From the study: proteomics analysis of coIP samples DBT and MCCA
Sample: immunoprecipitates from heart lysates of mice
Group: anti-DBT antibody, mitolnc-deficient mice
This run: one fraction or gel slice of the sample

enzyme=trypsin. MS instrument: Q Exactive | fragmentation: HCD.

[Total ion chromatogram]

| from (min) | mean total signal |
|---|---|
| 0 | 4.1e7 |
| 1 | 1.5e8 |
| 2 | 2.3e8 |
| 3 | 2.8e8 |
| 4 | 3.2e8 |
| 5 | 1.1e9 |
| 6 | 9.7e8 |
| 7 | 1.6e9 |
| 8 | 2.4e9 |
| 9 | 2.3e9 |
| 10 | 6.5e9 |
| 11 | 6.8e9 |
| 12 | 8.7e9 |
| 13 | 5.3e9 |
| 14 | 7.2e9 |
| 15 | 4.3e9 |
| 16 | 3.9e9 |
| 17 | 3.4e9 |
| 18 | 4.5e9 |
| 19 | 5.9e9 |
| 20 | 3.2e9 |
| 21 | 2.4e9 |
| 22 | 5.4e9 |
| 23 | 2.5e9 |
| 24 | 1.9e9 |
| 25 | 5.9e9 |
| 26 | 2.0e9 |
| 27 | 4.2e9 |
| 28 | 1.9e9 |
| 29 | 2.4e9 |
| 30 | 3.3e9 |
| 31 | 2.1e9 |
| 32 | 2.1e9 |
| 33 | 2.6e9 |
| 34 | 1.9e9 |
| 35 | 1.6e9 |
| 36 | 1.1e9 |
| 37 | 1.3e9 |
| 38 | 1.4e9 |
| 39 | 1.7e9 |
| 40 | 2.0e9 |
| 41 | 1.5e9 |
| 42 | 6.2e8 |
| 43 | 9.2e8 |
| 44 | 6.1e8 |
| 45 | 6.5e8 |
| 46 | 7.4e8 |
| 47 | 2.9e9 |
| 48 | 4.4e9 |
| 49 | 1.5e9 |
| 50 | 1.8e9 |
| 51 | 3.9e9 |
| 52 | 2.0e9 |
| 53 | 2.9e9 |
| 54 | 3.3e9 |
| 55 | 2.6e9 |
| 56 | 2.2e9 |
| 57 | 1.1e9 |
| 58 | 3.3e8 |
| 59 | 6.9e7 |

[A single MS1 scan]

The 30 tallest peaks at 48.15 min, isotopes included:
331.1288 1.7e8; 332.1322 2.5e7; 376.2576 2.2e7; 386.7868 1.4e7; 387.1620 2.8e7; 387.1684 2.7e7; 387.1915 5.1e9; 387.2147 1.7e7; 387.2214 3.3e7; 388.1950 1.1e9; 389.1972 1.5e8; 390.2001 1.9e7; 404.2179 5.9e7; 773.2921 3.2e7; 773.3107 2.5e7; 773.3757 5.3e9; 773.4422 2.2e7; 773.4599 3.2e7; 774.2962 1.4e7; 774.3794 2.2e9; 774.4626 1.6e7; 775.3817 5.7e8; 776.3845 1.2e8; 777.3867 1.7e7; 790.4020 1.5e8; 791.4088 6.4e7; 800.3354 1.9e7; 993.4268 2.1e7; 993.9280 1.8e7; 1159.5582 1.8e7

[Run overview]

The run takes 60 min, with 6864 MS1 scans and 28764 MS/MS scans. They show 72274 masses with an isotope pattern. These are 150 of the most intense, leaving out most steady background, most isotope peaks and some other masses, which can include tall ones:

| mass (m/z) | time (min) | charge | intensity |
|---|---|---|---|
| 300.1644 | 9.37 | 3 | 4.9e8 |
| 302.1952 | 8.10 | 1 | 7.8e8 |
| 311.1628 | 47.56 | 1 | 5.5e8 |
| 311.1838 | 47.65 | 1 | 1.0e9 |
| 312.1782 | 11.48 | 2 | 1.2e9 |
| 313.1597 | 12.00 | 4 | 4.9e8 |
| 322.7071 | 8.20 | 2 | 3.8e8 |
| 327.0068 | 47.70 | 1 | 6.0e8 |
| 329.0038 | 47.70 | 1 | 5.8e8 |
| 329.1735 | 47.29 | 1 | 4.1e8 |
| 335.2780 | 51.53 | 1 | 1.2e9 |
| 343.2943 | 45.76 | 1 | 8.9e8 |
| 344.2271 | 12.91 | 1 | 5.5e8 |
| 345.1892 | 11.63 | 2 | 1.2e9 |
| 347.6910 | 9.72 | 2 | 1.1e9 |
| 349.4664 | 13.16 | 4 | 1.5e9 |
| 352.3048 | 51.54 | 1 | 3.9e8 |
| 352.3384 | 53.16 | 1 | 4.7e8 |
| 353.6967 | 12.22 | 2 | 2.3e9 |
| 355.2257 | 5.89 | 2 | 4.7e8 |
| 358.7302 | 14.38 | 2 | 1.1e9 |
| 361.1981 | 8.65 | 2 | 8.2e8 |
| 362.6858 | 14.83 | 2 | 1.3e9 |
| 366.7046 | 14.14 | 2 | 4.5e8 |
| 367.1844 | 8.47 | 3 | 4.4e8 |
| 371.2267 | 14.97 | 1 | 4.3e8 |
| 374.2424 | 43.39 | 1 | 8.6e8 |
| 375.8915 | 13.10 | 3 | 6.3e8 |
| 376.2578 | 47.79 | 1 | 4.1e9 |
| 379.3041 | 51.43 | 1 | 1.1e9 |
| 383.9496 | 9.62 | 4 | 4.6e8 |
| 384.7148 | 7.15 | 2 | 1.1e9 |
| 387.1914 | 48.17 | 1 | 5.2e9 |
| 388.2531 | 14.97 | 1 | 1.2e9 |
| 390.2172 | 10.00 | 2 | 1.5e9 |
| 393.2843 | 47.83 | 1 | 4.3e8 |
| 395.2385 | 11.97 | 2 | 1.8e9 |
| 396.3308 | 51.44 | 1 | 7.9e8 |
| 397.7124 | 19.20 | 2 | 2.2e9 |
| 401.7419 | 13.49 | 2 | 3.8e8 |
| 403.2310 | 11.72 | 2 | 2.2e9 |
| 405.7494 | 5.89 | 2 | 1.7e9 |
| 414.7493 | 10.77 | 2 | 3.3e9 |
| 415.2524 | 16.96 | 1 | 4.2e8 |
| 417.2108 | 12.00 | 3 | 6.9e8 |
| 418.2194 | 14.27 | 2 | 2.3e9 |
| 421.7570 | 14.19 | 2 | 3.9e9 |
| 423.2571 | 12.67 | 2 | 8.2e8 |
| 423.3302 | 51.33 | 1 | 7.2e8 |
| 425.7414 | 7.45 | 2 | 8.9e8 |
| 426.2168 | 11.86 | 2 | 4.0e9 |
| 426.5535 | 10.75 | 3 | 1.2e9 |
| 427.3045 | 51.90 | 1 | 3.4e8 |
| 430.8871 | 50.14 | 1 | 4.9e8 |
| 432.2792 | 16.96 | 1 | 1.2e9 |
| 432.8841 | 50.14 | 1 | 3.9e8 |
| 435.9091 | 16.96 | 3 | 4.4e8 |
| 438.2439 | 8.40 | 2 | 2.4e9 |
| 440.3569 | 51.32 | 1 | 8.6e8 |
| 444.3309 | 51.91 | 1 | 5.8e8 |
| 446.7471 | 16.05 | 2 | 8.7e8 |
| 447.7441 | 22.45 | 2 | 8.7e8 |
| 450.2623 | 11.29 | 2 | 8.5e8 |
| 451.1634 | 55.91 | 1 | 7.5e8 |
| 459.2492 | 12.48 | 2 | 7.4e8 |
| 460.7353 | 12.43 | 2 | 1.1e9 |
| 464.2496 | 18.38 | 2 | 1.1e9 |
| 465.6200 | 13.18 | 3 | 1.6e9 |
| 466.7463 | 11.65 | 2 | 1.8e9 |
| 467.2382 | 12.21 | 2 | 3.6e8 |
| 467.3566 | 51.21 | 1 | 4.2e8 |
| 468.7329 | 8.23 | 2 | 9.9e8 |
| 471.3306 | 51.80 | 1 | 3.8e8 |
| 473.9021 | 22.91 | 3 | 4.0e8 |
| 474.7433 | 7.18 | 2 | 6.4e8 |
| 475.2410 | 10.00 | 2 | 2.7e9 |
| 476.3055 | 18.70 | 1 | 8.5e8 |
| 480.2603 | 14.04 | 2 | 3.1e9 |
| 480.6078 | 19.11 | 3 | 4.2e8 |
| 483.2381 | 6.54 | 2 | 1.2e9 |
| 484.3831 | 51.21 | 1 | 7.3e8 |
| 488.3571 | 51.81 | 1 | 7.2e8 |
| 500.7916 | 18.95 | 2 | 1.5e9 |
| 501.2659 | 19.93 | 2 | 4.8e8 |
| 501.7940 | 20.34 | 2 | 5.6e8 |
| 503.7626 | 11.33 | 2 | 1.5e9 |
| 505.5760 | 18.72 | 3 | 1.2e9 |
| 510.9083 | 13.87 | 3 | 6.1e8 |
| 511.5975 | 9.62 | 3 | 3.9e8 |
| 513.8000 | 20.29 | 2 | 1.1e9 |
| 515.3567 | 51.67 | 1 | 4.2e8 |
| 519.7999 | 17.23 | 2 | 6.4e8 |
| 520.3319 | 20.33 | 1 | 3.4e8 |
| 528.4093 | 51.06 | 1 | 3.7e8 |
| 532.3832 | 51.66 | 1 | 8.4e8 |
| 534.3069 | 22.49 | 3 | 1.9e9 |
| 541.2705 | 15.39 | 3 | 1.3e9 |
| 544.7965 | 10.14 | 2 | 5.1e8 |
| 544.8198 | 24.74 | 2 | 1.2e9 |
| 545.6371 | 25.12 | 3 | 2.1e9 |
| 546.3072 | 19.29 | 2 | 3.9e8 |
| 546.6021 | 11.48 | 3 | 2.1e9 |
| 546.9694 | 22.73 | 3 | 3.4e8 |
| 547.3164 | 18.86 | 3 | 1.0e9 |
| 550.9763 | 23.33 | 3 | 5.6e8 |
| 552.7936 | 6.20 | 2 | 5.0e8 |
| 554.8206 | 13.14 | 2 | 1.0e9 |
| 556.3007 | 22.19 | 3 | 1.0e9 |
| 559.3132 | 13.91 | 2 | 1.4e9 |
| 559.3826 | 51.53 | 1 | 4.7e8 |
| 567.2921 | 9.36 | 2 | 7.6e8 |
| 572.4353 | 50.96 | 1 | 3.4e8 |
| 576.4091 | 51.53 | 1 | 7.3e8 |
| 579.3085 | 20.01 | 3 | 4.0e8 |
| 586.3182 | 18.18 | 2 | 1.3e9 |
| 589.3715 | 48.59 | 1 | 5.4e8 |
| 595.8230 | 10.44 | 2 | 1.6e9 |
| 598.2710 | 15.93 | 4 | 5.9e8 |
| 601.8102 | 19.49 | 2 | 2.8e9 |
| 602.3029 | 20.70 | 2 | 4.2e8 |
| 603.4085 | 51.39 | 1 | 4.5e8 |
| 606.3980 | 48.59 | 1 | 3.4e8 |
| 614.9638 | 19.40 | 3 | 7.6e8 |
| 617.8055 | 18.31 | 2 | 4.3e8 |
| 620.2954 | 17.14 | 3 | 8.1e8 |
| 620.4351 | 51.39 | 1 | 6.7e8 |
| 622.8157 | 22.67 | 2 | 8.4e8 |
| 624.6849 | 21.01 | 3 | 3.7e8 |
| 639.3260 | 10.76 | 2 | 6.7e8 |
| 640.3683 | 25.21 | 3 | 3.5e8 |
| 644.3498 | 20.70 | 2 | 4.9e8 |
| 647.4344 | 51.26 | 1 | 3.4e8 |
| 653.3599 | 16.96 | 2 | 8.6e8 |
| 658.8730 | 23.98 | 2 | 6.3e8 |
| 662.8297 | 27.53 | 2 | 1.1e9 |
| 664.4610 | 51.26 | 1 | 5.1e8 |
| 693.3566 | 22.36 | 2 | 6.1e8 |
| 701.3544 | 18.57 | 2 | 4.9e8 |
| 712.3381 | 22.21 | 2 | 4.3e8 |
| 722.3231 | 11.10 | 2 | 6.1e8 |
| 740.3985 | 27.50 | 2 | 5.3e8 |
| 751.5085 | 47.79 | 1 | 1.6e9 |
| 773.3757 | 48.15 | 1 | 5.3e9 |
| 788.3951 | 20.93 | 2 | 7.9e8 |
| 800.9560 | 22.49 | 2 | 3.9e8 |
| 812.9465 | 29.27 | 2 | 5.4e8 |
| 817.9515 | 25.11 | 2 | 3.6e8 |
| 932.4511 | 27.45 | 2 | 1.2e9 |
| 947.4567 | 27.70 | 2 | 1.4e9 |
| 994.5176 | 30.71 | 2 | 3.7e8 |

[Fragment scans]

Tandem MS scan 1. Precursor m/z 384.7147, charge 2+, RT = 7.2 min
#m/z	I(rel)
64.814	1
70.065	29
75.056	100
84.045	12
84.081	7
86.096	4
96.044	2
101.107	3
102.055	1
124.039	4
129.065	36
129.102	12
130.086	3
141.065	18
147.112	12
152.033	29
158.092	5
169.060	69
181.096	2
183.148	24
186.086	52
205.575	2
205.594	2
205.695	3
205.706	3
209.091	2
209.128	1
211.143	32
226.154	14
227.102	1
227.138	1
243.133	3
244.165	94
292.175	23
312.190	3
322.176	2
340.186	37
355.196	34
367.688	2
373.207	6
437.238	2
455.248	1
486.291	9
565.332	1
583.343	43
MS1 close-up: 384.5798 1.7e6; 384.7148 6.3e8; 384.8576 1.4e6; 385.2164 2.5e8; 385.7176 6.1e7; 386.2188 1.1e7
Peak labels: y_1 (147.112), y_2 (244.165), y_3 (373.207), y_4 (486.291), y_5 (583.343), y_5 2+ (292.175), b_2 (186.086), y_1-H2O (129.102), y_1-NH3 (130.086), y_2-H2O (226.154), y_2-NH3 (227.138), y_3-H2O (355.196), y_5-H2O (565.332), b_2-NH3 (169.060), a_2 (158.092), PL-CO internal (183.148), EP-H2O internal (209.091), PL internal (211.143), EP internal (227.102), LE internal (243.133), PLE-H2O internal (322.176), PLE internal (340.186), PLEP internal (437.238), immonium P (70.065), immonium E-H2O (84.045), immonium K-NH3 (84.081), immonium L/I (86.096), immonium K (101.107), immonium E (102.055)
Potential peptides:
1) GQPLEPK - 99%

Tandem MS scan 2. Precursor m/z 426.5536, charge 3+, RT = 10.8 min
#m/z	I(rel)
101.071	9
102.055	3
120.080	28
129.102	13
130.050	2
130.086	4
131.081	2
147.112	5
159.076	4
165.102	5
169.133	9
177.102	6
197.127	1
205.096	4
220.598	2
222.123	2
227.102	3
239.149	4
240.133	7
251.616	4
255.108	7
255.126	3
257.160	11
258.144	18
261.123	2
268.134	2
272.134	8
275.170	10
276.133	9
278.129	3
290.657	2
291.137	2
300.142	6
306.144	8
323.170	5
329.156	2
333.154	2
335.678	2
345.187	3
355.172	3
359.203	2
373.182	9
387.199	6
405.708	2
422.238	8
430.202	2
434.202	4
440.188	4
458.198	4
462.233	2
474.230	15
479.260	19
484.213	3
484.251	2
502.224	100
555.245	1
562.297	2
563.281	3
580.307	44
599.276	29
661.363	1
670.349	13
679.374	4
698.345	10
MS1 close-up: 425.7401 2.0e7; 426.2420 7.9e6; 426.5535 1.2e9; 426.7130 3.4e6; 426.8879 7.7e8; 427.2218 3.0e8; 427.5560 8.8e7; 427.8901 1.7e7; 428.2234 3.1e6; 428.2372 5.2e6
Peak labels: y_1 (147.112), y_2 (275.170), y_3 (422.238), y_4 (479.260), y_4 2+ (240.133), y_5 (580.307), y_5 2+ (290.657), y_6 (679.374), b_2 (272.134), b_3 (373.182), b_4 (502.224), b_4 2+ (251.616), b_5 (599.276), b_5 2+ (300.142), b_6 (698.345), y_1-H2O (129.102), y_1-NH3 (130.086), y_2-H2O (257.160), y_2-NH3 (258.144), y_4-NH3 (462.233), y_5-H2O (562.297), y_5-NH3 (563.281), y_6-H2O (661.363), b_2-NH3 (255.108), b_3-H2O (355.172), b_4-H2O (484.213), b_5-H2O 2+ (291.137), a_3 (345.187), a_4 (474.230), a_6 (670.349), TG-CO internal (131.081), TG internal (159.076), PV-CO internal (169.133), GF-CO internal (177.102), PV internal (197.127), GF internal (205.096), EP internal (227.102), FQ internal (276.133), TGF internal (306.144), GFQ internal (333.154), RTE internal (387.199), TGFQ internal (434.202), RTEP internal (484.251), immonium Q (101.071), immonium E (102.055), immonium F (120.080)
Potential peptides:
1) DRTEPVTGFQK - 99%

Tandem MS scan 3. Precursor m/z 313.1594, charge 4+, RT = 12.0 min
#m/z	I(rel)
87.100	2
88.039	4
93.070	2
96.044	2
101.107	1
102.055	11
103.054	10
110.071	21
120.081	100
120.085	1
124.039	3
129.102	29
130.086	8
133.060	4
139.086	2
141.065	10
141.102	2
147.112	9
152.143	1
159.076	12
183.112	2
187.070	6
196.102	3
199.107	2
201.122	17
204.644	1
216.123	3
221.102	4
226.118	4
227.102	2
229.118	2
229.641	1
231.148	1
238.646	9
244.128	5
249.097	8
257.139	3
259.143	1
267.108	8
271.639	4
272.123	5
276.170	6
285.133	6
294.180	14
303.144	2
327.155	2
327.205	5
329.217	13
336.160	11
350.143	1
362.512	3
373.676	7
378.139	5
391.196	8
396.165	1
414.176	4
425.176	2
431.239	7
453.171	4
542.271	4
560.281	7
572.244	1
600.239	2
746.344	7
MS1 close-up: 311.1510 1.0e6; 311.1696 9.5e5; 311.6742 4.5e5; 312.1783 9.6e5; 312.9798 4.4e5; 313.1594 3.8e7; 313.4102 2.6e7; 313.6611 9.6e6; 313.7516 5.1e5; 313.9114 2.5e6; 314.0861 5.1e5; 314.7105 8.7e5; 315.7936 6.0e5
Peak labels: y_1 (147.112), y_2 (294.180), y_3 (431.239), y_3 2+ (216.123), y_4 (560.281), y_6 (746.344), y_6 2+ (373.676), b_2 (276.170), b_3 (391.196), b_3 2+ (196.102), y_1-H2O (129.102), y_1-NH3 (130.086), y_4-H2O (542.271), y_4-H2O 2+ (271.639), y_5-H2O 2+ (336.160), b_2-NH3 (259.143), b_4-NH3 2+ (244.128), GE-CO internal (159.076), GE internal (187.070), DL-CO internal (201.122), DL internal (229.118), EH-H2O internal (249.097), HF-CO internal (257.139), EH internal (267.108), HF internal (285.133), EHF-H2O internal (396.165), EHF internal (414.176), GEEH internal (453.171), immonium D (88.039), immonium K (101.107), immonium E (102.055), immonium H (110.071), immonium F (120.081)
Potential peptides:
1) FKDLGEEHFK - 99%

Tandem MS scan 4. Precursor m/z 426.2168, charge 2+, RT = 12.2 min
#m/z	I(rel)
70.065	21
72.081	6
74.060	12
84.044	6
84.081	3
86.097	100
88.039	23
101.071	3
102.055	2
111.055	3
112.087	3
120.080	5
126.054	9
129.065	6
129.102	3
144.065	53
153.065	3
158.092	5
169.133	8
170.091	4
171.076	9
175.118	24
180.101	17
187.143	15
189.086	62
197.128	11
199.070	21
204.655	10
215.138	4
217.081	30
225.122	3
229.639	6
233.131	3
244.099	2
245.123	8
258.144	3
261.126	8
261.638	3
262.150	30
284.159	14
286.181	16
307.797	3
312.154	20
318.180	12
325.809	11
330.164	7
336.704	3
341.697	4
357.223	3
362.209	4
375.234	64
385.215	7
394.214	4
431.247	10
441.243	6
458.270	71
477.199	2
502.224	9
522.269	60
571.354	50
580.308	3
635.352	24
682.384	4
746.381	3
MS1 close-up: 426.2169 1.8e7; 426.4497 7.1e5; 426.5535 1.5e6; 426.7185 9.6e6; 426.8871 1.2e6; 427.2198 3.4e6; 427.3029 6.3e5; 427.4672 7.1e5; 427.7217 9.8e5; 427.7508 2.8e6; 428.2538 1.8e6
Peak labels: y_1 (175.118), y_2 (262.150), y_3 (375.234), y_4 (522.269), y_4 2+ (261.638), y_5 (635.352), y_5 2+ (318.180), b_2 (217.081), b_3 (330.164), b_4 (477.199), y_1-NH3 (158.092), y_2-NH3 (245.123), y_3-H2O (357.223), y_4-CH4SO (458.270), y_4-CH4SO 2+ (229.639), y_5-CH4SO (571.354), y_5-CH4SO 2+ (286.181), b_2-H2O (199.070), b_3-H2O (312.154), a_1 (88.039), a_2 (189.086), TL-CO internal (187.143), TL-H2O internal (197.128), TL internal (215.138), LM[Oxidation]-CO internal (233.131), LM[Oxidation] internal (261.126), immonium T (74.060), immonium L/I (86.097), immonium R-NH3 (112.087)
Potential peptides:
1) DTLM[Oxidation]ISR - 98%

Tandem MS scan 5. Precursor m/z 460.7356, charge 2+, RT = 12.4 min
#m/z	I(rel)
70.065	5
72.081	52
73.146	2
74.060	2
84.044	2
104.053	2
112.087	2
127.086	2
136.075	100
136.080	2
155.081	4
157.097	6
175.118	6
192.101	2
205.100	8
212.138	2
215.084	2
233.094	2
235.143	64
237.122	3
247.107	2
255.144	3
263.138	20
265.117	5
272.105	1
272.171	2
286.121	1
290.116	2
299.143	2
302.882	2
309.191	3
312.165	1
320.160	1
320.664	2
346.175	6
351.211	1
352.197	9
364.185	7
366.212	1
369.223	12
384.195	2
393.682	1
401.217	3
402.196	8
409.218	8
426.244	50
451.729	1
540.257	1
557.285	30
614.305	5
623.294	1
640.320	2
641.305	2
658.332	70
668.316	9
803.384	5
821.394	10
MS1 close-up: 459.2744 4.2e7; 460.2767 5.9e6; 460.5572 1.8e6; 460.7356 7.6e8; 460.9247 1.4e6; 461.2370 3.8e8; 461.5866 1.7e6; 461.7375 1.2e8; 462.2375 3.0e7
Peak labels: y_1 (175.118), y_2 (272.171), y_3 (369.223), y_4 (426.244), y_5 (557.285), y_6 (658.332), y_7 (821.394), b_2 (263.138), b_3 (364.185), y_2-NH3 (255.144), y_3-H2O (351.211), y_3-NH3 (352.197), y_4-NH3 (409.218), y_5-NH3 (540.257), y_6-H2O (640.320), y_6-NH3 (641.305), y_6-H2O 2+ (320.664), y_7-H2O (803.384), y_7-H2O 2+ (402.196), b_3-H2O (346.175), a_2 (235.143), prec-H2O 2+ (451.729), GP-CO internal (127.086), GP internal (155.081), TM-CO internal (205.100), TM-H2O internal (215.084), TM internal (233.094), YT-CO internal (237.122), YT-H2O internal (247.107), YT internal (265.117), TMG-H2O internal (272.105), MGP internal (286.121), TMG internal (290.116), immonium P (70.065), immonium V (72.081), immonium T (74.060), immonium M (104.053), immonium R-NH3 (112.087), immonium Y (136.075)
Potential peptides:
1) VYTMGPPR - 99%

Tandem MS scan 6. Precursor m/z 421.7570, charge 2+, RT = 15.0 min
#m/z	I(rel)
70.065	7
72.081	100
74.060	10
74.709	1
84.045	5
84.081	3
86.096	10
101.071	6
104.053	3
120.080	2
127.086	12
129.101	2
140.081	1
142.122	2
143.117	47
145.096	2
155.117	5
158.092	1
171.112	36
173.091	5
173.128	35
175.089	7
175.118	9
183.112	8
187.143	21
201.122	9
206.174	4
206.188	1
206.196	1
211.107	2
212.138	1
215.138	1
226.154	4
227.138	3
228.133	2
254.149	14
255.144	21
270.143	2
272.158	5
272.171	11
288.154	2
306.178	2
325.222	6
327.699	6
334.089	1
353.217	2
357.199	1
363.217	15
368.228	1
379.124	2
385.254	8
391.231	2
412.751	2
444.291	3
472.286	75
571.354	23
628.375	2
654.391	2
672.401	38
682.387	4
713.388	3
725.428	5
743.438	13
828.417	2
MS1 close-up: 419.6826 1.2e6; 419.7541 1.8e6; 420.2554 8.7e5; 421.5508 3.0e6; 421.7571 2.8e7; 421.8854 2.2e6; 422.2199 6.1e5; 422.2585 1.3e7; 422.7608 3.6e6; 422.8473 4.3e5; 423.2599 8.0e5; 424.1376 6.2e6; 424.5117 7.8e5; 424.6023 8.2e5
Peak labels: y_1 (175.118), y_2 (272.171), y_3 (385.254), y_4 (472.286), y_6 (672.401), y_7 (743.438), b_2 (171.112), b_3 (272.158), y_1-NH3 (158.092), y_2-NH3 (255.144), y_3-NH3 (368.228), y_4-NH3 2+ (228.133), y_6-H2O (654.391), y_6-H2O 2+ (327.699), y_7-H2O (725.428), y_7-H2O 2+ (363.217), b_3-H2O (254.149), b_4-H2O (353.217), a_2 (143.117), prec-H2O 2+ (412.751), AT-CO internal (145.096), AT internal (173.091), TV-CO internal (173.128), TV-H2O internal (183.112), TV internal (201.122), TVS-H2O internal (270.143), TVS internal (288.154), immonium P (70.065), immonium V (72.081), immonium T (74.060), immonium L/I (86.096)
Potential peptides:
1) VATVSLPR - 99%

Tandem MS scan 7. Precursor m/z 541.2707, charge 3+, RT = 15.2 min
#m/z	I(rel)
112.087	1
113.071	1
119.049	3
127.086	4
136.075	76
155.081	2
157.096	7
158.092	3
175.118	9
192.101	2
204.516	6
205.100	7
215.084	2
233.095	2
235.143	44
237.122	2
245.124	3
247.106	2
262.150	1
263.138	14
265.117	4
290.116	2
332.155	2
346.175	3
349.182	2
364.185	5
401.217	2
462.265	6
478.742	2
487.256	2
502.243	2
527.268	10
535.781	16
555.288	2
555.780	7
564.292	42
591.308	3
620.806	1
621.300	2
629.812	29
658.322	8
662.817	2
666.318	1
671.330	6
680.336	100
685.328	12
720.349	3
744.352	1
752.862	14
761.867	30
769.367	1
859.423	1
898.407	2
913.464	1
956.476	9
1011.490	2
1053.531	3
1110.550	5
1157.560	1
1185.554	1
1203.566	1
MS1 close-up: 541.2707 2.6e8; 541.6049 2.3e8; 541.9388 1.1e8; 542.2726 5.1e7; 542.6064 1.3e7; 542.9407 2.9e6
Relative to scan 5, the neutral mass is about 701.33 Da heavier. Shared peaks include that scan's b_2, b_3 and y_1.
Peak labels: y_1 (175.118), y_2 (262.150), y_3 (349.182), y_4 (462.265), y_5 (591.308), y_6 (720.349), y_8 2+ (487.256), y_9 2+ (535.781), y_10 2+ (564.292), y_11 2+ (629.812), y_12 2+ (680.336), y_13 2+ (761.867), b_2 (263.138), b_3 (364.185), y_1-NH3 (158.092), y_3-NH3 (332.155), y_7-NH3 (859.423), y_8-NH3 (956.476), y_8-NH3 2+ (478.742), y_9-NH3 (1053.531), y_9-NH3 2+ (527.268), y_10-NH3 (1110.550), y_10-H2O 2+ (555.288), y_10-NH3 2+ (555.780), y_11-H2O 2+ (620.806), y_11-NH3 2+ (621.300), y_12-H2O 2+ (671.330), y_13-H2O 2+ (752.862), b_3-H2O (346.175), a_2 (235.143), GP-CO internal (127.086), GP internal (155.081), TM-CO internal (205.100), TM-H2O internal (215.084), TM internal (233.095), YT-CO internal (237.122), YT-H2O internal (247.106), YT internal (265.117), TMG internal (290.116), immonium R-NH3 (112.087), immonium Y (136.075)
Potential peptides:
1) VYTMGPPREELSSR - 99%

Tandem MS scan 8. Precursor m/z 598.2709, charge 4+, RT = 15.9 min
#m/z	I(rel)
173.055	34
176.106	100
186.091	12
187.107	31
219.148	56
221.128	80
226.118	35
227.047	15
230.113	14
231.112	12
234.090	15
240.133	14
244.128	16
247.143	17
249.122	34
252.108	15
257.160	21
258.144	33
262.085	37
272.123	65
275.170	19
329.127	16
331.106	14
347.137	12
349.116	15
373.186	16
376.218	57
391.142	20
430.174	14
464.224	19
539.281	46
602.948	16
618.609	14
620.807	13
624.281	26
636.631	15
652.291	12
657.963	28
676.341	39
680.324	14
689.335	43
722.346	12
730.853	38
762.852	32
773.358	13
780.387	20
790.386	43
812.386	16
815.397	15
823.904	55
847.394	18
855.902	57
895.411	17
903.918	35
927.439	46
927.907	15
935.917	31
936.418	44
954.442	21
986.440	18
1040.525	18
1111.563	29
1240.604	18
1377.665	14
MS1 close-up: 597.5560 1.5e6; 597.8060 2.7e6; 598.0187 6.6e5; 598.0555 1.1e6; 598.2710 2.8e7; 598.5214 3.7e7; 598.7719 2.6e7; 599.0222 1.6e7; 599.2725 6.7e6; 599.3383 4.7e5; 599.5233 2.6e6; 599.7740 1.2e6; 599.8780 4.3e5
Peak labels: y_2 (275.170), y_3 (376.218), y_4 (539.281), y_5 (676.341), y_5 3+ (226.118), y_6 (790.386), y_7 (927.439), y_7 2+ (464.224), y_8 (1040.525), y_9 (1111.563), y_10 (1240.604), y_10 2+ (620.807), y_11 (1377.665), y_11 2+ (689.335), y_12 2+ (762.852), y_13 2+ (812.386), y_14 2+ (855.902), y_15 2+ (935.917), y_15 3+ (624.281), y_16 2+ (986.440), y_16 3+ (657.963), b_2 (173.055), b_3 (272.123), y_2-H2O (257.160), y_2-NH3 (258.144), y_6-NH3 (773.358), y_11-H2O 2+ (680.324), y_12-CH4SO 2+ (730.853), y_13-CH4SO 2+ (780.387), y_14-CH4SO 2+ (823.904), y_14-NH3 2+ (847.394), y_15-CH4SO 2+ (903.918), y_16-CH4SO 2+ (954.442), a_3 (244.128), SV internal (187.107), VF-CO internal (219.148), FT-CO internal (221.128), TQ internal (230.113), FT-H2O internal (231.112), TC[Carbamidomethyl]-CO internal (234.090), VF internal (247.143), FT internal (249.122), HN internal (252.108), TC[Carbamidomethyl] internal (262.085), C[Carbamidomethyl]SV-H2O internal (329.127), TC[Carbamidomethyl]S-H2O internal (331.106), C[Carbamidomethyl]SV internal (347.137), TC[Carbamidomethyl]S internal (349.116), y_15 2+ isotope (936.418)
Potential peptides:
1) GDVFTC[Carbamidomethyl]SVM[Oxidation]HEALHNHYTQK - 99%

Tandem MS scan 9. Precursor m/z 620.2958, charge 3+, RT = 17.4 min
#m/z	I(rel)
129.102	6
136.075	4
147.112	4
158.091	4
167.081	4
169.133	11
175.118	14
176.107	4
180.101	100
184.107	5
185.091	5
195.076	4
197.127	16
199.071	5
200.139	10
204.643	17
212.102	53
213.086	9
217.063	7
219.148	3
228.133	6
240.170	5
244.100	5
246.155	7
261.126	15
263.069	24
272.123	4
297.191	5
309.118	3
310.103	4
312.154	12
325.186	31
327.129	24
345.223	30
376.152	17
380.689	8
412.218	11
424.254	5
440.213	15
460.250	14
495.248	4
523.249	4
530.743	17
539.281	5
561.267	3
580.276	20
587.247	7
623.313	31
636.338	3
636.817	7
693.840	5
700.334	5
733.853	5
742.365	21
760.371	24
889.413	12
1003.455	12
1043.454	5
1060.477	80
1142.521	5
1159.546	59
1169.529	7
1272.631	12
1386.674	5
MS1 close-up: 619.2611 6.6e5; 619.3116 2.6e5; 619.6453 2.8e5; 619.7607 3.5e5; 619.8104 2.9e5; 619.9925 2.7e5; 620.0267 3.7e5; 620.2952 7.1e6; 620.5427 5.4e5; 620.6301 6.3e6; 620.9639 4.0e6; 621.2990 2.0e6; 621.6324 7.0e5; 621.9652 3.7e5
Peak labels: y_1 (175.118), y_2 (246.155), y_3 (345.223), y_4 (460.250), y_5 (623.313), y_6 (760.371), y_6 2+ (380.689), y_7 (889.413), y_8 (1003.455), y_9 (1060.477), y_9 2+ (530.743), y_10 (1159.546), y_10 2+ (580.276), y_11 (1272.631), y_11 2+ (636.817), y_12 (1386.674), y_12 2+ (693.840), y_13 2+ (742.365), y_13 3+ (495.248), b_2 (261.126), b_3 (376.152), b_5 (587.247), b_6 (700.334), y_1-NH3 (158.091), y_9-NH3 (1043.454), y_10-NH3 (1142.521), y_13-NH3 2+ (733.853), b_2-CH4SO (197.127), b_3-CH4SO (312.154), b_5-CH4SO (523.249), PN-CO internal (184.107), DP-CO internal (185.091), NI-CO internal (200.139), PN internal (212.102), DP internal (213.086), NI internal (228.133), M[Oxidation]D internal (263.069), PNI internal (325.186), DPN internal (327.129), PNIV internal (424.254), DPNI internal (440.213), immonium Y (136.075)
Potential peptides:
1) IM[Oxidation]DPNIVGNEHYDVAR - 99%

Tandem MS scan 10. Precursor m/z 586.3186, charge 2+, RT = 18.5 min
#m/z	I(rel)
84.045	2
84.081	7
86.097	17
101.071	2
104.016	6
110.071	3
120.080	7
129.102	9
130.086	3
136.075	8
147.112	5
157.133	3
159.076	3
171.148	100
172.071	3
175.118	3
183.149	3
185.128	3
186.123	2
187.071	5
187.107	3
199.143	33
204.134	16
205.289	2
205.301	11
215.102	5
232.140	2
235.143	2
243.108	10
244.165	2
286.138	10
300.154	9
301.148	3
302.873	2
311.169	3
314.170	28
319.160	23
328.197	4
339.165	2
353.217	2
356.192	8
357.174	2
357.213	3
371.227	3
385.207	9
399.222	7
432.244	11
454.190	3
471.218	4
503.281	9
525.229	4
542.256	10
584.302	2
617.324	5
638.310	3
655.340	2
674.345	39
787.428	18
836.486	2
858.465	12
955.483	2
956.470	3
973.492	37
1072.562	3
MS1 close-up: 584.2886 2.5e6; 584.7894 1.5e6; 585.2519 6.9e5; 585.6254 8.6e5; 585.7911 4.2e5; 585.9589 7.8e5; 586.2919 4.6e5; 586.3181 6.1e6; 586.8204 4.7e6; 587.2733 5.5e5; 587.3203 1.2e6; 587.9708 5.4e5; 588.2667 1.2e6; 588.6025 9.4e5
Peak labels: y_1 (147.112), y_2 (204.134), y_3 (319.160), y_4 (432.244), y_5 (503.281), y_6 (617.324), y_7 (674.345), y_8 (787.428), y_9 (858.465), y_10 (973.492), y_11 (1072.562), b_2 (199.143), b_3 (314.170), b_4 (385.207), y_1-H2O (129.102), y_1-NH3 (130.086), y_2-H2O (186.123), y_2-NH3 (187.107), y_3-H2O (301.148), y_10-H2O (955.483), y_10-NH3 (956.470), a_2 (171.148), a_4 (357.213), AL-CO internal (157.133), DA-CO internal (159.076), GN internal (172.071), AL internal (185.128), DA internal (187.071), VD internal (215.102), GNA internal (243.108), VDA internal (286.138), DAL internal (300.154), ALGN internal (356.192), DALG internal (357.174), VDAL internal (399.222), immonium K-NH3 (84.081), immonium L/I (86.097)
Potential peptides:
1) VVDALGNAIDGK - 99%

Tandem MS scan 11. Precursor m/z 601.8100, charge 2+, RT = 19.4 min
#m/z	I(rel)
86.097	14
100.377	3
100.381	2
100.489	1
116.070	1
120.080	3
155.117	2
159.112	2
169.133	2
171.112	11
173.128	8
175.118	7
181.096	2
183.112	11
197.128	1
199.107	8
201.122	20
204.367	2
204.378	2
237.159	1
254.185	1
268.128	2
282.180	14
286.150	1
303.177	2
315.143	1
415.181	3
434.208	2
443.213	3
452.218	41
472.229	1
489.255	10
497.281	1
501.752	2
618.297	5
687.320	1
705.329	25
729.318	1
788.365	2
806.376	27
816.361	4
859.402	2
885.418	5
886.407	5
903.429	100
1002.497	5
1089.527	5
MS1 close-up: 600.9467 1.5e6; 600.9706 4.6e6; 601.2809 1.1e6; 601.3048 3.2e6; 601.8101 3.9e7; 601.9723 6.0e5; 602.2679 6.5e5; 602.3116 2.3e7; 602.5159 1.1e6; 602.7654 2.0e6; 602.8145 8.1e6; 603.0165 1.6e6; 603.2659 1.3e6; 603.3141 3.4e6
Peak labels: y_1 (175.118), y_2 (303.177), y_3 (489.255), y_4 (618.297), y_5 (705.329), y_6 (806.376), y_7 (903.429), y_7 2+ (452.218), y_8 (1002.497), y_8 2+ (501.752), y_9 (1089.527), b_2 (201.122), y_2-NH3 (286.150), y_3-NH3 (472.229), y_5-H2O (687.320), y_6-H2O (788.365), y_7-H2O (885.418), y_7-NH3 (886.407), y_7-H2O 2+ (443.213), b_2-H2O (183.112), b_3-H2O (282.180), a_2 (173.128), VP-CO internal (169.133), PT-CO internal (171.112), PT-H2O internal (181.096), VP internal (197.128), PT internal (199.107), WQ internal (315.143), PTSE internal (415.181), PTSEWQ internal (729.318), immonium L/I (86.097)
Potential peptides:
1) LSVPTSEWQR - 99%

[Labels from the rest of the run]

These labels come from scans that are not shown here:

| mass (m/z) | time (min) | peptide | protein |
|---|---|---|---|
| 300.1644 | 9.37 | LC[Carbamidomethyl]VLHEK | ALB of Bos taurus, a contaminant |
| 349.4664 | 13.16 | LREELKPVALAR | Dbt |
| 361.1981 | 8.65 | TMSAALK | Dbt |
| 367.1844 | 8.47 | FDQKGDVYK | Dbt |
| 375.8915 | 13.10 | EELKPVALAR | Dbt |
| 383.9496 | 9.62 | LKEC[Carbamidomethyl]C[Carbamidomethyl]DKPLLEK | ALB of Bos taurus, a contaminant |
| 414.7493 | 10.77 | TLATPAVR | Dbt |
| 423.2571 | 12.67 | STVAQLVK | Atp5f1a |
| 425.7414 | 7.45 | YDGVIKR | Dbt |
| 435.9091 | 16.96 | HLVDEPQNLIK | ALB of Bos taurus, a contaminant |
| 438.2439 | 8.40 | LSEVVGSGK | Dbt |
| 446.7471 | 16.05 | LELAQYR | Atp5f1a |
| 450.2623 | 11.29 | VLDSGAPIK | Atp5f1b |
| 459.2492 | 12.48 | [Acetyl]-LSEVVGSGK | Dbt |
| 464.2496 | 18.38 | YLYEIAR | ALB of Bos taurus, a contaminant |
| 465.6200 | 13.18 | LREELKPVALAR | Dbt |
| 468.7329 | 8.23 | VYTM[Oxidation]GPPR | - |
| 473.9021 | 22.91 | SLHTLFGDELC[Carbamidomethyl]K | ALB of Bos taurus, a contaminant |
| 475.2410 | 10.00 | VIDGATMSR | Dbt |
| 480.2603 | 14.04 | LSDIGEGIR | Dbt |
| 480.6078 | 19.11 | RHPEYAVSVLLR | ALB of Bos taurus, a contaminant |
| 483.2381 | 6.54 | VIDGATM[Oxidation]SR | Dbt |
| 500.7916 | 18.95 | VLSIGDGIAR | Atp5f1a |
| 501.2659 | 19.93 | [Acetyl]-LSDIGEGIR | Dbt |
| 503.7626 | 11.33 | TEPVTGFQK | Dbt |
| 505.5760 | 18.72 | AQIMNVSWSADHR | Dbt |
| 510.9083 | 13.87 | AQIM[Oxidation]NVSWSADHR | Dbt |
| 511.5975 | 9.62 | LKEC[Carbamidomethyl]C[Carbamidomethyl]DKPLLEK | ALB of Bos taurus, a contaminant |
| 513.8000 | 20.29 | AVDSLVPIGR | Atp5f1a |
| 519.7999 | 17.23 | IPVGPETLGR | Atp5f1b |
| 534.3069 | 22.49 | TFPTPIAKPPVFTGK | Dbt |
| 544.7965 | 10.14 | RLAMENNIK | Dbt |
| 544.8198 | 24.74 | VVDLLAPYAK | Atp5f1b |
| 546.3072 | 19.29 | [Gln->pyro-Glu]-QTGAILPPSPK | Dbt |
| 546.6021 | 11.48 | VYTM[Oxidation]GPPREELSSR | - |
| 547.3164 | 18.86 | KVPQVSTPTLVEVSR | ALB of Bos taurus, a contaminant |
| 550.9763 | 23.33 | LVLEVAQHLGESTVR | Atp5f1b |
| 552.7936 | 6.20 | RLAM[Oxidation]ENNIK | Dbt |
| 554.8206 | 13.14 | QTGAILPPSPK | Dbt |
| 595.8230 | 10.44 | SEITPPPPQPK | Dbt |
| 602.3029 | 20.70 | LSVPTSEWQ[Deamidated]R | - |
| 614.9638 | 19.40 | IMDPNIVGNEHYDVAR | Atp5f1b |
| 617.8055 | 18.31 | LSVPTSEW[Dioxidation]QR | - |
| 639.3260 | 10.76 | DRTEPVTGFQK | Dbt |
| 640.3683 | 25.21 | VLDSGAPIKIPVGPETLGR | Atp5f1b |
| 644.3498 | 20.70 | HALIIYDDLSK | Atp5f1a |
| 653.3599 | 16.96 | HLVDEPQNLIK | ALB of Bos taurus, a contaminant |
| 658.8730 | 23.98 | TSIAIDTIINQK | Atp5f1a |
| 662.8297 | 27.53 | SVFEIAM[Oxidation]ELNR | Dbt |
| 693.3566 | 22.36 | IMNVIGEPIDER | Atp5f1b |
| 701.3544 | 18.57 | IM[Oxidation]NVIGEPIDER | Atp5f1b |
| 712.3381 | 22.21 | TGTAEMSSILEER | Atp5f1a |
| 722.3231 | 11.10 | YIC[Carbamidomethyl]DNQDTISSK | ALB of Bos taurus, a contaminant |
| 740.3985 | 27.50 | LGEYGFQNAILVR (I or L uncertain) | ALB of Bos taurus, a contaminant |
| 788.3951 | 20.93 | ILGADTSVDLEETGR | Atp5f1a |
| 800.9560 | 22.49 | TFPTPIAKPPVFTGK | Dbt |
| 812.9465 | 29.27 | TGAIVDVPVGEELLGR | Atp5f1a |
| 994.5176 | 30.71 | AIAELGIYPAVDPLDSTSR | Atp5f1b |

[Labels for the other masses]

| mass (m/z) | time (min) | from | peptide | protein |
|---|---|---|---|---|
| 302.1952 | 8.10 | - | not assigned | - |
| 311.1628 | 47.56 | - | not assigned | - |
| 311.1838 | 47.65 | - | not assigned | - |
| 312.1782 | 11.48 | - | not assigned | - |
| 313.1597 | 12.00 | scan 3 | FKDLGEEHFK | ALB of Bos taurus, a contaminant |
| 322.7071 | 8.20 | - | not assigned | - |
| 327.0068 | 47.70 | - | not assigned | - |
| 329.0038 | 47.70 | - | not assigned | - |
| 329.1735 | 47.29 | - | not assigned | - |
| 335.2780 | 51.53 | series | probably a PEG-type polymer or detergent, in a series 44.026 Da apart in neutral mass | - |
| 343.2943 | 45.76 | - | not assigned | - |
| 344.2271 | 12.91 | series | probably a PEG-type polymer or detergent, in a series 44.026 Da apart in neutral mass | - |
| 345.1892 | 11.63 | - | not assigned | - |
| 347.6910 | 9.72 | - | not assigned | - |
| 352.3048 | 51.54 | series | probably a PEG-type polymer or detergent, in a series 44.026 Da apart in neutral mass | - |
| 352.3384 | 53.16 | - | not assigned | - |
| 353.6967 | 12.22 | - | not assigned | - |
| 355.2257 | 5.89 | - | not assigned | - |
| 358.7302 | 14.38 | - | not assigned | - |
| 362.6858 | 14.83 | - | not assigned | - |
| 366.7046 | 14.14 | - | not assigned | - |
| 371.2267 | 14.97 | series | probably a PEG-type polymer or detergent, in a series 44.026 Da apart in neutral mass | - |
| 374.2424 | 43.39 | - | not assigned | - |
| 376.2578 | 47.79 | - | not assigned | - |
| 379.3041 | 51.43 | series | probably a PEG-type polymer or detergent, in a series 44.026 Da apart in neutral mass | - |
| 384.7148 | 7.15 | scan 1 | GQPLEPK | - |
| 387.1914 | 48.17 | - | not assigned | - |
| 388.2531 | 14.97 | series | probably a PEG-type polymer or detergent, in a series 44.026 Da apart in neutral mass | - |
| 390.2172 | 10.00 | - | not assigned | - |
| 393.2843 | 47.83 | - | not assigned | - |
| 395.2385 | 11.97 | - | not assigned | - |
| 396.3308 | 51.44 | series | probably a PEG-type polymer or detergent, in a series 44.026 Da apart in neutral mass | - |
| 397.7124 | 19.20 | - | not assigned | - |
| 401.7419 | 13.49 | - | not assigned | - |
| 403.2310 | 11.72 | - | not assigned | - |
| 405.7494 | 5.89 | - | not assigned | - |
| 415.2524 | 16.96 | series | probably a PEG-type polymer or detergent, in a series 44.026 Da apart in neutral mass | - |
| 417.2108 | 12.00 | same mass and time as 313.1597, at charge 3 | FKDLGEEHFK | ALB of Bos taurus, a contaminant |
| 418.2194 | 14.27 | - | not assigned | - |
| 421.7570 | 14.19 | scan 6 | VATVSLPR | Trypsin (P00761) of Sus scrofa, a contaminant |
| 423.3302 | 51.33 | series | probably a PEG-type polymer or detergent, in a series 44.026 Da apart in neutral mass | - |
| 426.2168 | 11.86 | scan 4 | DTLM[Oxidation]ISR | - |
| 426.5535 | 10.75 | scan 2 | DRTEPVTGFQK | Dbt |
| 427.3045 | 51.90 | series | probably a PEG-type polymer or detergent, in a series 44.026 Da apart in neutral mass | - |
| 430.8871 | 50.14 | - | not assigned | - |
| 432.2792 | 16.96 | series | probably a PEG-type polymer or detergent, in a series 44.026 Da apart in neutral mass | - |
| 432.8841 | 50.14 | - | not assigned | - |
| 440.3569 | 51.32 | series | probably a PEG-type polymer or detergent, in a series 44.026 Da apart in neutral mass | - |
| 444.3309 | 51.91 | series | probably a PEG-type polymer or detergent, in a series 44.026 Da apart in neutral mass | - |
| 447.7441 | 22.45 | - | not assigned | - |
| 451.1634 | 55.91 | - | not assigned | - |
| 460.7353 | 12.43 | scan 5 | VYTMGPPR | - |
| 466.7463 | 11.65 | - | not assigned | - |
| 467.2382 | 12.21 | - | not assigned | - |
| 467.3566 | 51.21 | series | probably a PEG-type polymer or detergent, in a series 44.026 Da apart in neutral mass | - |
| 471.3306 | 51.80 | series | probably a PEG-type polymer or detergent, in a series 44.026 Da apart in neutral mass | - |
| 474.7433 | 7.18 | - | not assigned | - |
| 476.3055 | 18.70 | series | probably a PEG-type polymer or detergent, in a series 44.026 Da apart in neutral mass | - |
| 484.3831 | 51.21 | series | probably a PEG-type polymer or detergent, in a series 44.026 Da apart in neutral mass | - |
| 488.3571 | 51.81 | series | probably a PEG-type polymer or detergent, in a series 44.026 Da apart in neutral mass | - |
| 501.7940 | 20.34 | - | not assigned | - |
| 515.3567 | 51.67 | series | probably a PEG-type polymer or detergent, in a series 44.026 Da apart in neutral mass | - |
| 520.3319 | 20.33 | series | probably a PEG-type polymer or detergent, in a series 44.026 Da apart in neutral mass | - |
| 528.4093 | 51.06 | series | probably a PEG-type polymer or detergent, in a series 44.026 Da apart in neutral mass | - |
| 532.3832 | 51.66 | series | probably a PEG-type polymer or detergent, in a series 44.026 Da apart in neutral mass | - |
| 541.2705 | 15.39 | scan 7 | VYTMGPPREELSSR | - |
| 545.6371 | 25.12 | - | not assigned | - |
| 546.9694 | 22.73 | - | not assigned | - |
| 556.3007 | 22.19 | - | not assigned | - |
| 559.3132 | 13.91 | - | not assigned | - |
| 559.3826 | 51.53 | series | probably a PEG-type polymer or detergent, in a series 44.026 Da apart in neutral mass | - |
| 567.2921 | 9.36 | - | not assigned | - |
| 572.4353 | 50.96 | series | probably a PEG-type polymer or detergent, in a series 44.026 Da apart in neutral mass | - |
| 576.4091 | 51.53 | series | probably a PEG-type polymer or detergent, in a series 44.026 Da apart in neutral mass | - |
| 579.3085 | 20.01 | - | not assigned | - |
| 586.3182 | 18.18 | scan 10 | VVDALGNAIDGK | Atp5f1a |
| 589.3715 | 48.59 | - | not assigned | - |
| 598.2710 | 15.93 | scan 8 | GDVFTC[Carbamidomethyl]SVM[Oxidation]HEALHNHYTQK | - |
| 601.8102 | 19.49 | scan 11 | LSVPTSEWQR | - |
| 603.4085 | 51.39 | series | probably a PEG-type polymer or detergent, in a series 44.026 Da apart in neutral mass | - |
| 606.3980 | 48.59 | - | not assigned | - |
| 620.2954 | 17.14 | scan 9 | IM[Oxidation]DPNIVGNEHYDVAR | Atp5f1b |
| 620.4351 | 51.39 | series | probably a PEG-type polymer or detergent, in a series 44.026 Da apart in neutral mass | - |
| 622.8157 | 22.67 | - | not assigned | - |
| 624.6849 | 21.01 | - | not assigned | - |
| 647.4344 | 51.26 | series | probably a PEG-type polymer or detergent, in a series 44.026 Da apart in neutral mass | - |
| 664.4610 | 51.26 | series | probably a PEG-type polymer or detergent, in a series 44.026 Da apart in neutral mass | - |
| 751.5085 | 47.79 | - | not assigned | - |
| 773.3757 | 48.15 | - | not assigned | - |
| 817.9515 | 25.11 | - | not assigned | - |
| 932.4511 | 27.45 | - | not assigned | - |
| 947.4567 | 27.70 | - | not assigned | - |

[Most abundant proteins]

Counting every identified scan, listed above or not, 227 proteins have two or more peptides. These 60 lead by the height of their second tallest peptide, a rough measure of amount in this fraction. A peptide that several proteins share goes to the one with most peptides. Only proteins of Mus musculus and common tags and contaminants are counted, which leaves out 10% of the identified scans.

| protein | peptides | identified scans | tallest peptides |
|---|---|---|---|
| Lipoamide acyltransferase component of branched-chain alpha-keto acid dehydrogenase complex, mitochondrial (Dbt, P53395) | 70 | 669 | 3.3e9 3.1e9 2.7e9 |
| Albumin (ALB, P02769, Bos taurus), a common contaminant | 84 | 400 | 1.4e9 1.3e9 1.1e9 |
| ATP synthase F(1) complex subunit alpha, mitochondrial (Atp5f1a, Q03265) | 68 | 324 | 1.5e9 1.3e9 1.1e9 |
| ATP synthase F(1) complex catalytic subunit beta, mitochondrial (Atp5f1b, P56480) | 55 | 383 | 1.2e9 1.2e9 1.1e9 |
| Keratin, type I cytoskeletal 10 (KRT10, P13645, Homo sapiens), a common contaminant | 38 | 96 | 3.3e8 2.8e8 2.2e8 |
| Keratin, type II cytoskeletal 1 (KRT1, P04264, Homo sapiens), a common contaminant | 37 | 120 | 2.4e8 1.9e8 1.8e8 |
| Trifunctional enzyme subunit beta, mitochondrial (Hadhb, Q99JY0) | 32 | 77 | 1.5e8 1.3e8 1.3e8 |
| Desmin (Des, P31001) | 35 | 75 | 1.4e8 1.0e8 8.7e7 |
| Sarcalumenin (Srl, Q7TQ48) | 25 | 68 | 1.4e8 1.0e8 8.8e7 |
| Very long-chain specific acyl-CoA dehydrogenase, mitochondrial (Acadvl, P50544) | 37 | 71 | 1.0e8 9.7e7 6.7e7 |
| Elongation factor 1-alpha 2 (Eef1a2, P62631) | 16 | 32 | 1.2e8 9.0e7 8.2e7 |
| Igh protein (Igh, I6L985) | 12 | 30 | 1.4e8 7.9e7 4.1e7 |
| Heterogeneous nuclear ribonucleoprotein L (Hnrnpl, Q8R081) | 22 | 51 | 9.0e7 7.3e7 7.1e7 |
| Keratin, type II cytoskeletal 2 epidermal (KRT2, P35908, Homo sapiens), a common contaminant | 30 | 52 | 9.6e7 7.0e7 6.8e7 |
| TFG protein (Tfg, Q9Z1A1) | 15 | 29 | 1.5e8 6.6e7 2.8e7 |
| Trypsin (P00761, Sus scrofa), a common contaminant | 8 | 38 | 3.9e9 6.4e7 1.7e7 |
| ADP/ATP translocase 1 (Slc25a4, P48962) | 21 | 36 | 1.3e8 6.3e7 5.4e7 |
| Tubulin beta-4B chain (Tubb4b, P68372) | 25 | 64 | 7.7e7 6.1e7 4.4e7 |
| Keratin, type I cytoskeletal 9 (KRT9, P35527, Homo sapiens), a common contaminant | 24 | 53 | 7.6e7 5.4e7 4.1e7 |
| Heterogeneous nuclear ribonucleoprotein K (Hnrnpk, P61979) | 20 | 41 | 6.1e7 5.1e7 2.8e7 |
| RNA-binding protein FUS (Fus, P56959) | 10 | 21 | 4.5e7 4.3e7 2.6e7 |
| Ribonuclease inhibitor (Rnh1, Q91VI7) | 5 | 8 | 9.2e7 4.3e7 3.9e7 |
| Tubulin alpha-1A chain (Tuba1a, P68369) (or a close relative) | 17 | 46 | 8.2e7 3.9e7 3.7e7 |
| Isocitrate dehydrogenase [NADP], mitochondrial (Idh2, P54071) | 21 | 34 | 5.3e7 3.7e7 2.8e7 |
| Dihydrolipoyl dehydrogenase, mitochondrial (Dld, O08749) | 17 | 33 | 4.4e7 3.5e7 3.2e7 |
| Fumarate hydratase, mitochondrial (Fh, P97807) | 15 | 23 | 4.6e7 3.4e7 3.0e7 |
| Vimentin (Vim, P20152) | 29 | 48 | 4.1e7 3.0e7 2.4e7 |
| Immunoglobulin heavy constant gamma 2B (Ighg2b, P01867) | 11 | 15 | 4.4e7 2.9e7 1.5e7 |
| Heterogeneous nuclear ribonucleoprotein Q (Syncrip, Q7TMK9) | 12 | 14 | 3.3e7 2.8e7 2.5e7 |
| Heterogeneous nuclear ribonucleoprotein H (Hnrnph1, O35737) | 17 | 31 | 7.2e7 2.6e7 1.1e7 |
| Alpha-enolase (Eno1, P17182) | 14 | 19 | 1.3e8 2.5e7 6.8e6 |
| 60 kDa heat shock protein, mitochondrial (Hspd1, P63038) | 21 | 23 | 3.9e7 2.3e7 2.0e7 |
| Fibromodulin (Fmod, P50608) | 6 | 10 | 3.3e7 2.3e7 9.7e6 |
| EH domain-containing protein 2 (Ehd2, Q8BH64) | 21 | 29 | 2.2e7 2.2e7 1.9e7 |
| Atypical kinase COQ8A, mitochondrial (Coq8a, Q60936) | 15 | 20 | 2.4e7 2.2e7 1.6e7 |
| Myosin-6 (Myh6, Q02566) | 54 | 72 | 2.4e7 2.1e7 1.6e7 |
| Actin, alpha cardiac muscle 1 (Actc1, P68033) (or a close relative) | 14 | 20 | 2.1e7 2.1e7 2.0e7 |
| Stress-70 protein, mitochondrial (Hspa9, P38647) | 27 | 33 | 2.7e7 1.9e7 1.4e7 |
| Albumin (Alb, P07724) | 19 | 26 | 2.8e7 1.9e7 1.5e7 |
| Keratin, type II cytoskeletal 5 (KRT5, P13647, Homo sapiens), a common contaminant | 15 | 20 | 2.1e7 1.9e7 1.4e7 |
| Hemoglobin subunit beta-2 (Hbb-b2, P02089) (or a close relative) | 6 | 7 | 2.3e7 1.7e7 6.7e6 |
| Ig gamma-3 chain C region (P03987) | 6 | 10 | 2.1e7 1.5e7 4.9e6 |
| Alpha-1-antiproteinase (SERPINA1, P34955, Bos taurus), a common contaminant | 8 | 8 | 1.7e7 1.5e7 8.3e6 |
| Ig-like domain-containing protein (Q9D8L4) | 7 | 14 | 1.0e8 1.4e7 1.0e7 |
| Dihydrolipoyllysine-residue acetyltransferase component of pyruvate dehydrogenase complex, mitochondrial (Dlat, Q8BMF4) | 8 | 13 | 2.1e7 1.4e7 8.2e6 |
| EH domain-containing protein 4 (Ehd4, Q9EQP2) | 16 | 18 | 1.6e7 1.3e7 9.2e6 |
| Glyceraldehyde-3-phosphate dehydrogenase (Gapdh, P16858) | 8 | 11 | 1.4e7 1.3e7 1.0e7 |
| Dihydrolipoyllysine-residue succinyltransferase component of 2-oxoglutarate dehydrogenase complex, mitochondrial (Dlst, Q9D2G2) | 5 | 6 | 1.5e7 1.3e7 6.3e6 |
| Aldehyde dehydrogenase, mitochondrial (Aldh2, P47738) | 8 | 8 | 1.9e7 1.2e7 9.8e6 |
| 3-ketoacyl-CoA thiolase, mitochondrial (Acaa2, Q8BWT1) | 14 | 18 | 1.3e7 1.1e7 9.8e6 |
| Succinate dehydrogenase [ubiquinone] flavoprotein subunit, mitochondrial (Sdha, Q8K2B3) | 15 | 17 | 1.3e7 1.1e7 9.3e6 |
| Succinyl-CoA:3-ketoacid coenzyme A transferase 1, mitochondrial (Oxct1, Q9D0K2) | 8 | 15 | 1.4e7 1.1e7 8.8e6 |
| Medium-chain specific acyl-CoA dehydrogenase, mitochondrial (Acadm, P45952) | 11 | 13 | 2.1e7 1.1e7 9.3e6 |
| Caveolae-associated protein 1 (Cavin1, O54724) | 8 | 11 | 7.2e7 1.1e7 7.1e6 |
| Polypyrimidine tract-binding protein 1 (Ptbp1, P17225) | 9 | 11 | 2.5e7 1.0e7 6.8e6 |
| Keratin, type I cytoskeletal 14 (KRT14, P02533, Homo sapiens), a common contaminant | 17 | 21 | 1.2e7 9.8e6 9.4e6 |
| Histone-arginine methyltransferase CARM1 (Carm1, Q9WVG6) | 8 | 9 | 9.9e6 9.5e6 7.9e6 |
| Beta-enolase (Eno3, P21550) | 7 | 9 | 2.6e7 9.3e6 5.9e6 |
| Antithrombin-III (Serpinc1, P32261) | 8 | 8 | 9.9e6 9.3e6 7.0e6 |
| Nicotinamide phosphoribosyltransferase (Nampt, Q99KQ4) | 17 | 19 | 1.2e7 9.2e6 8.2e6 |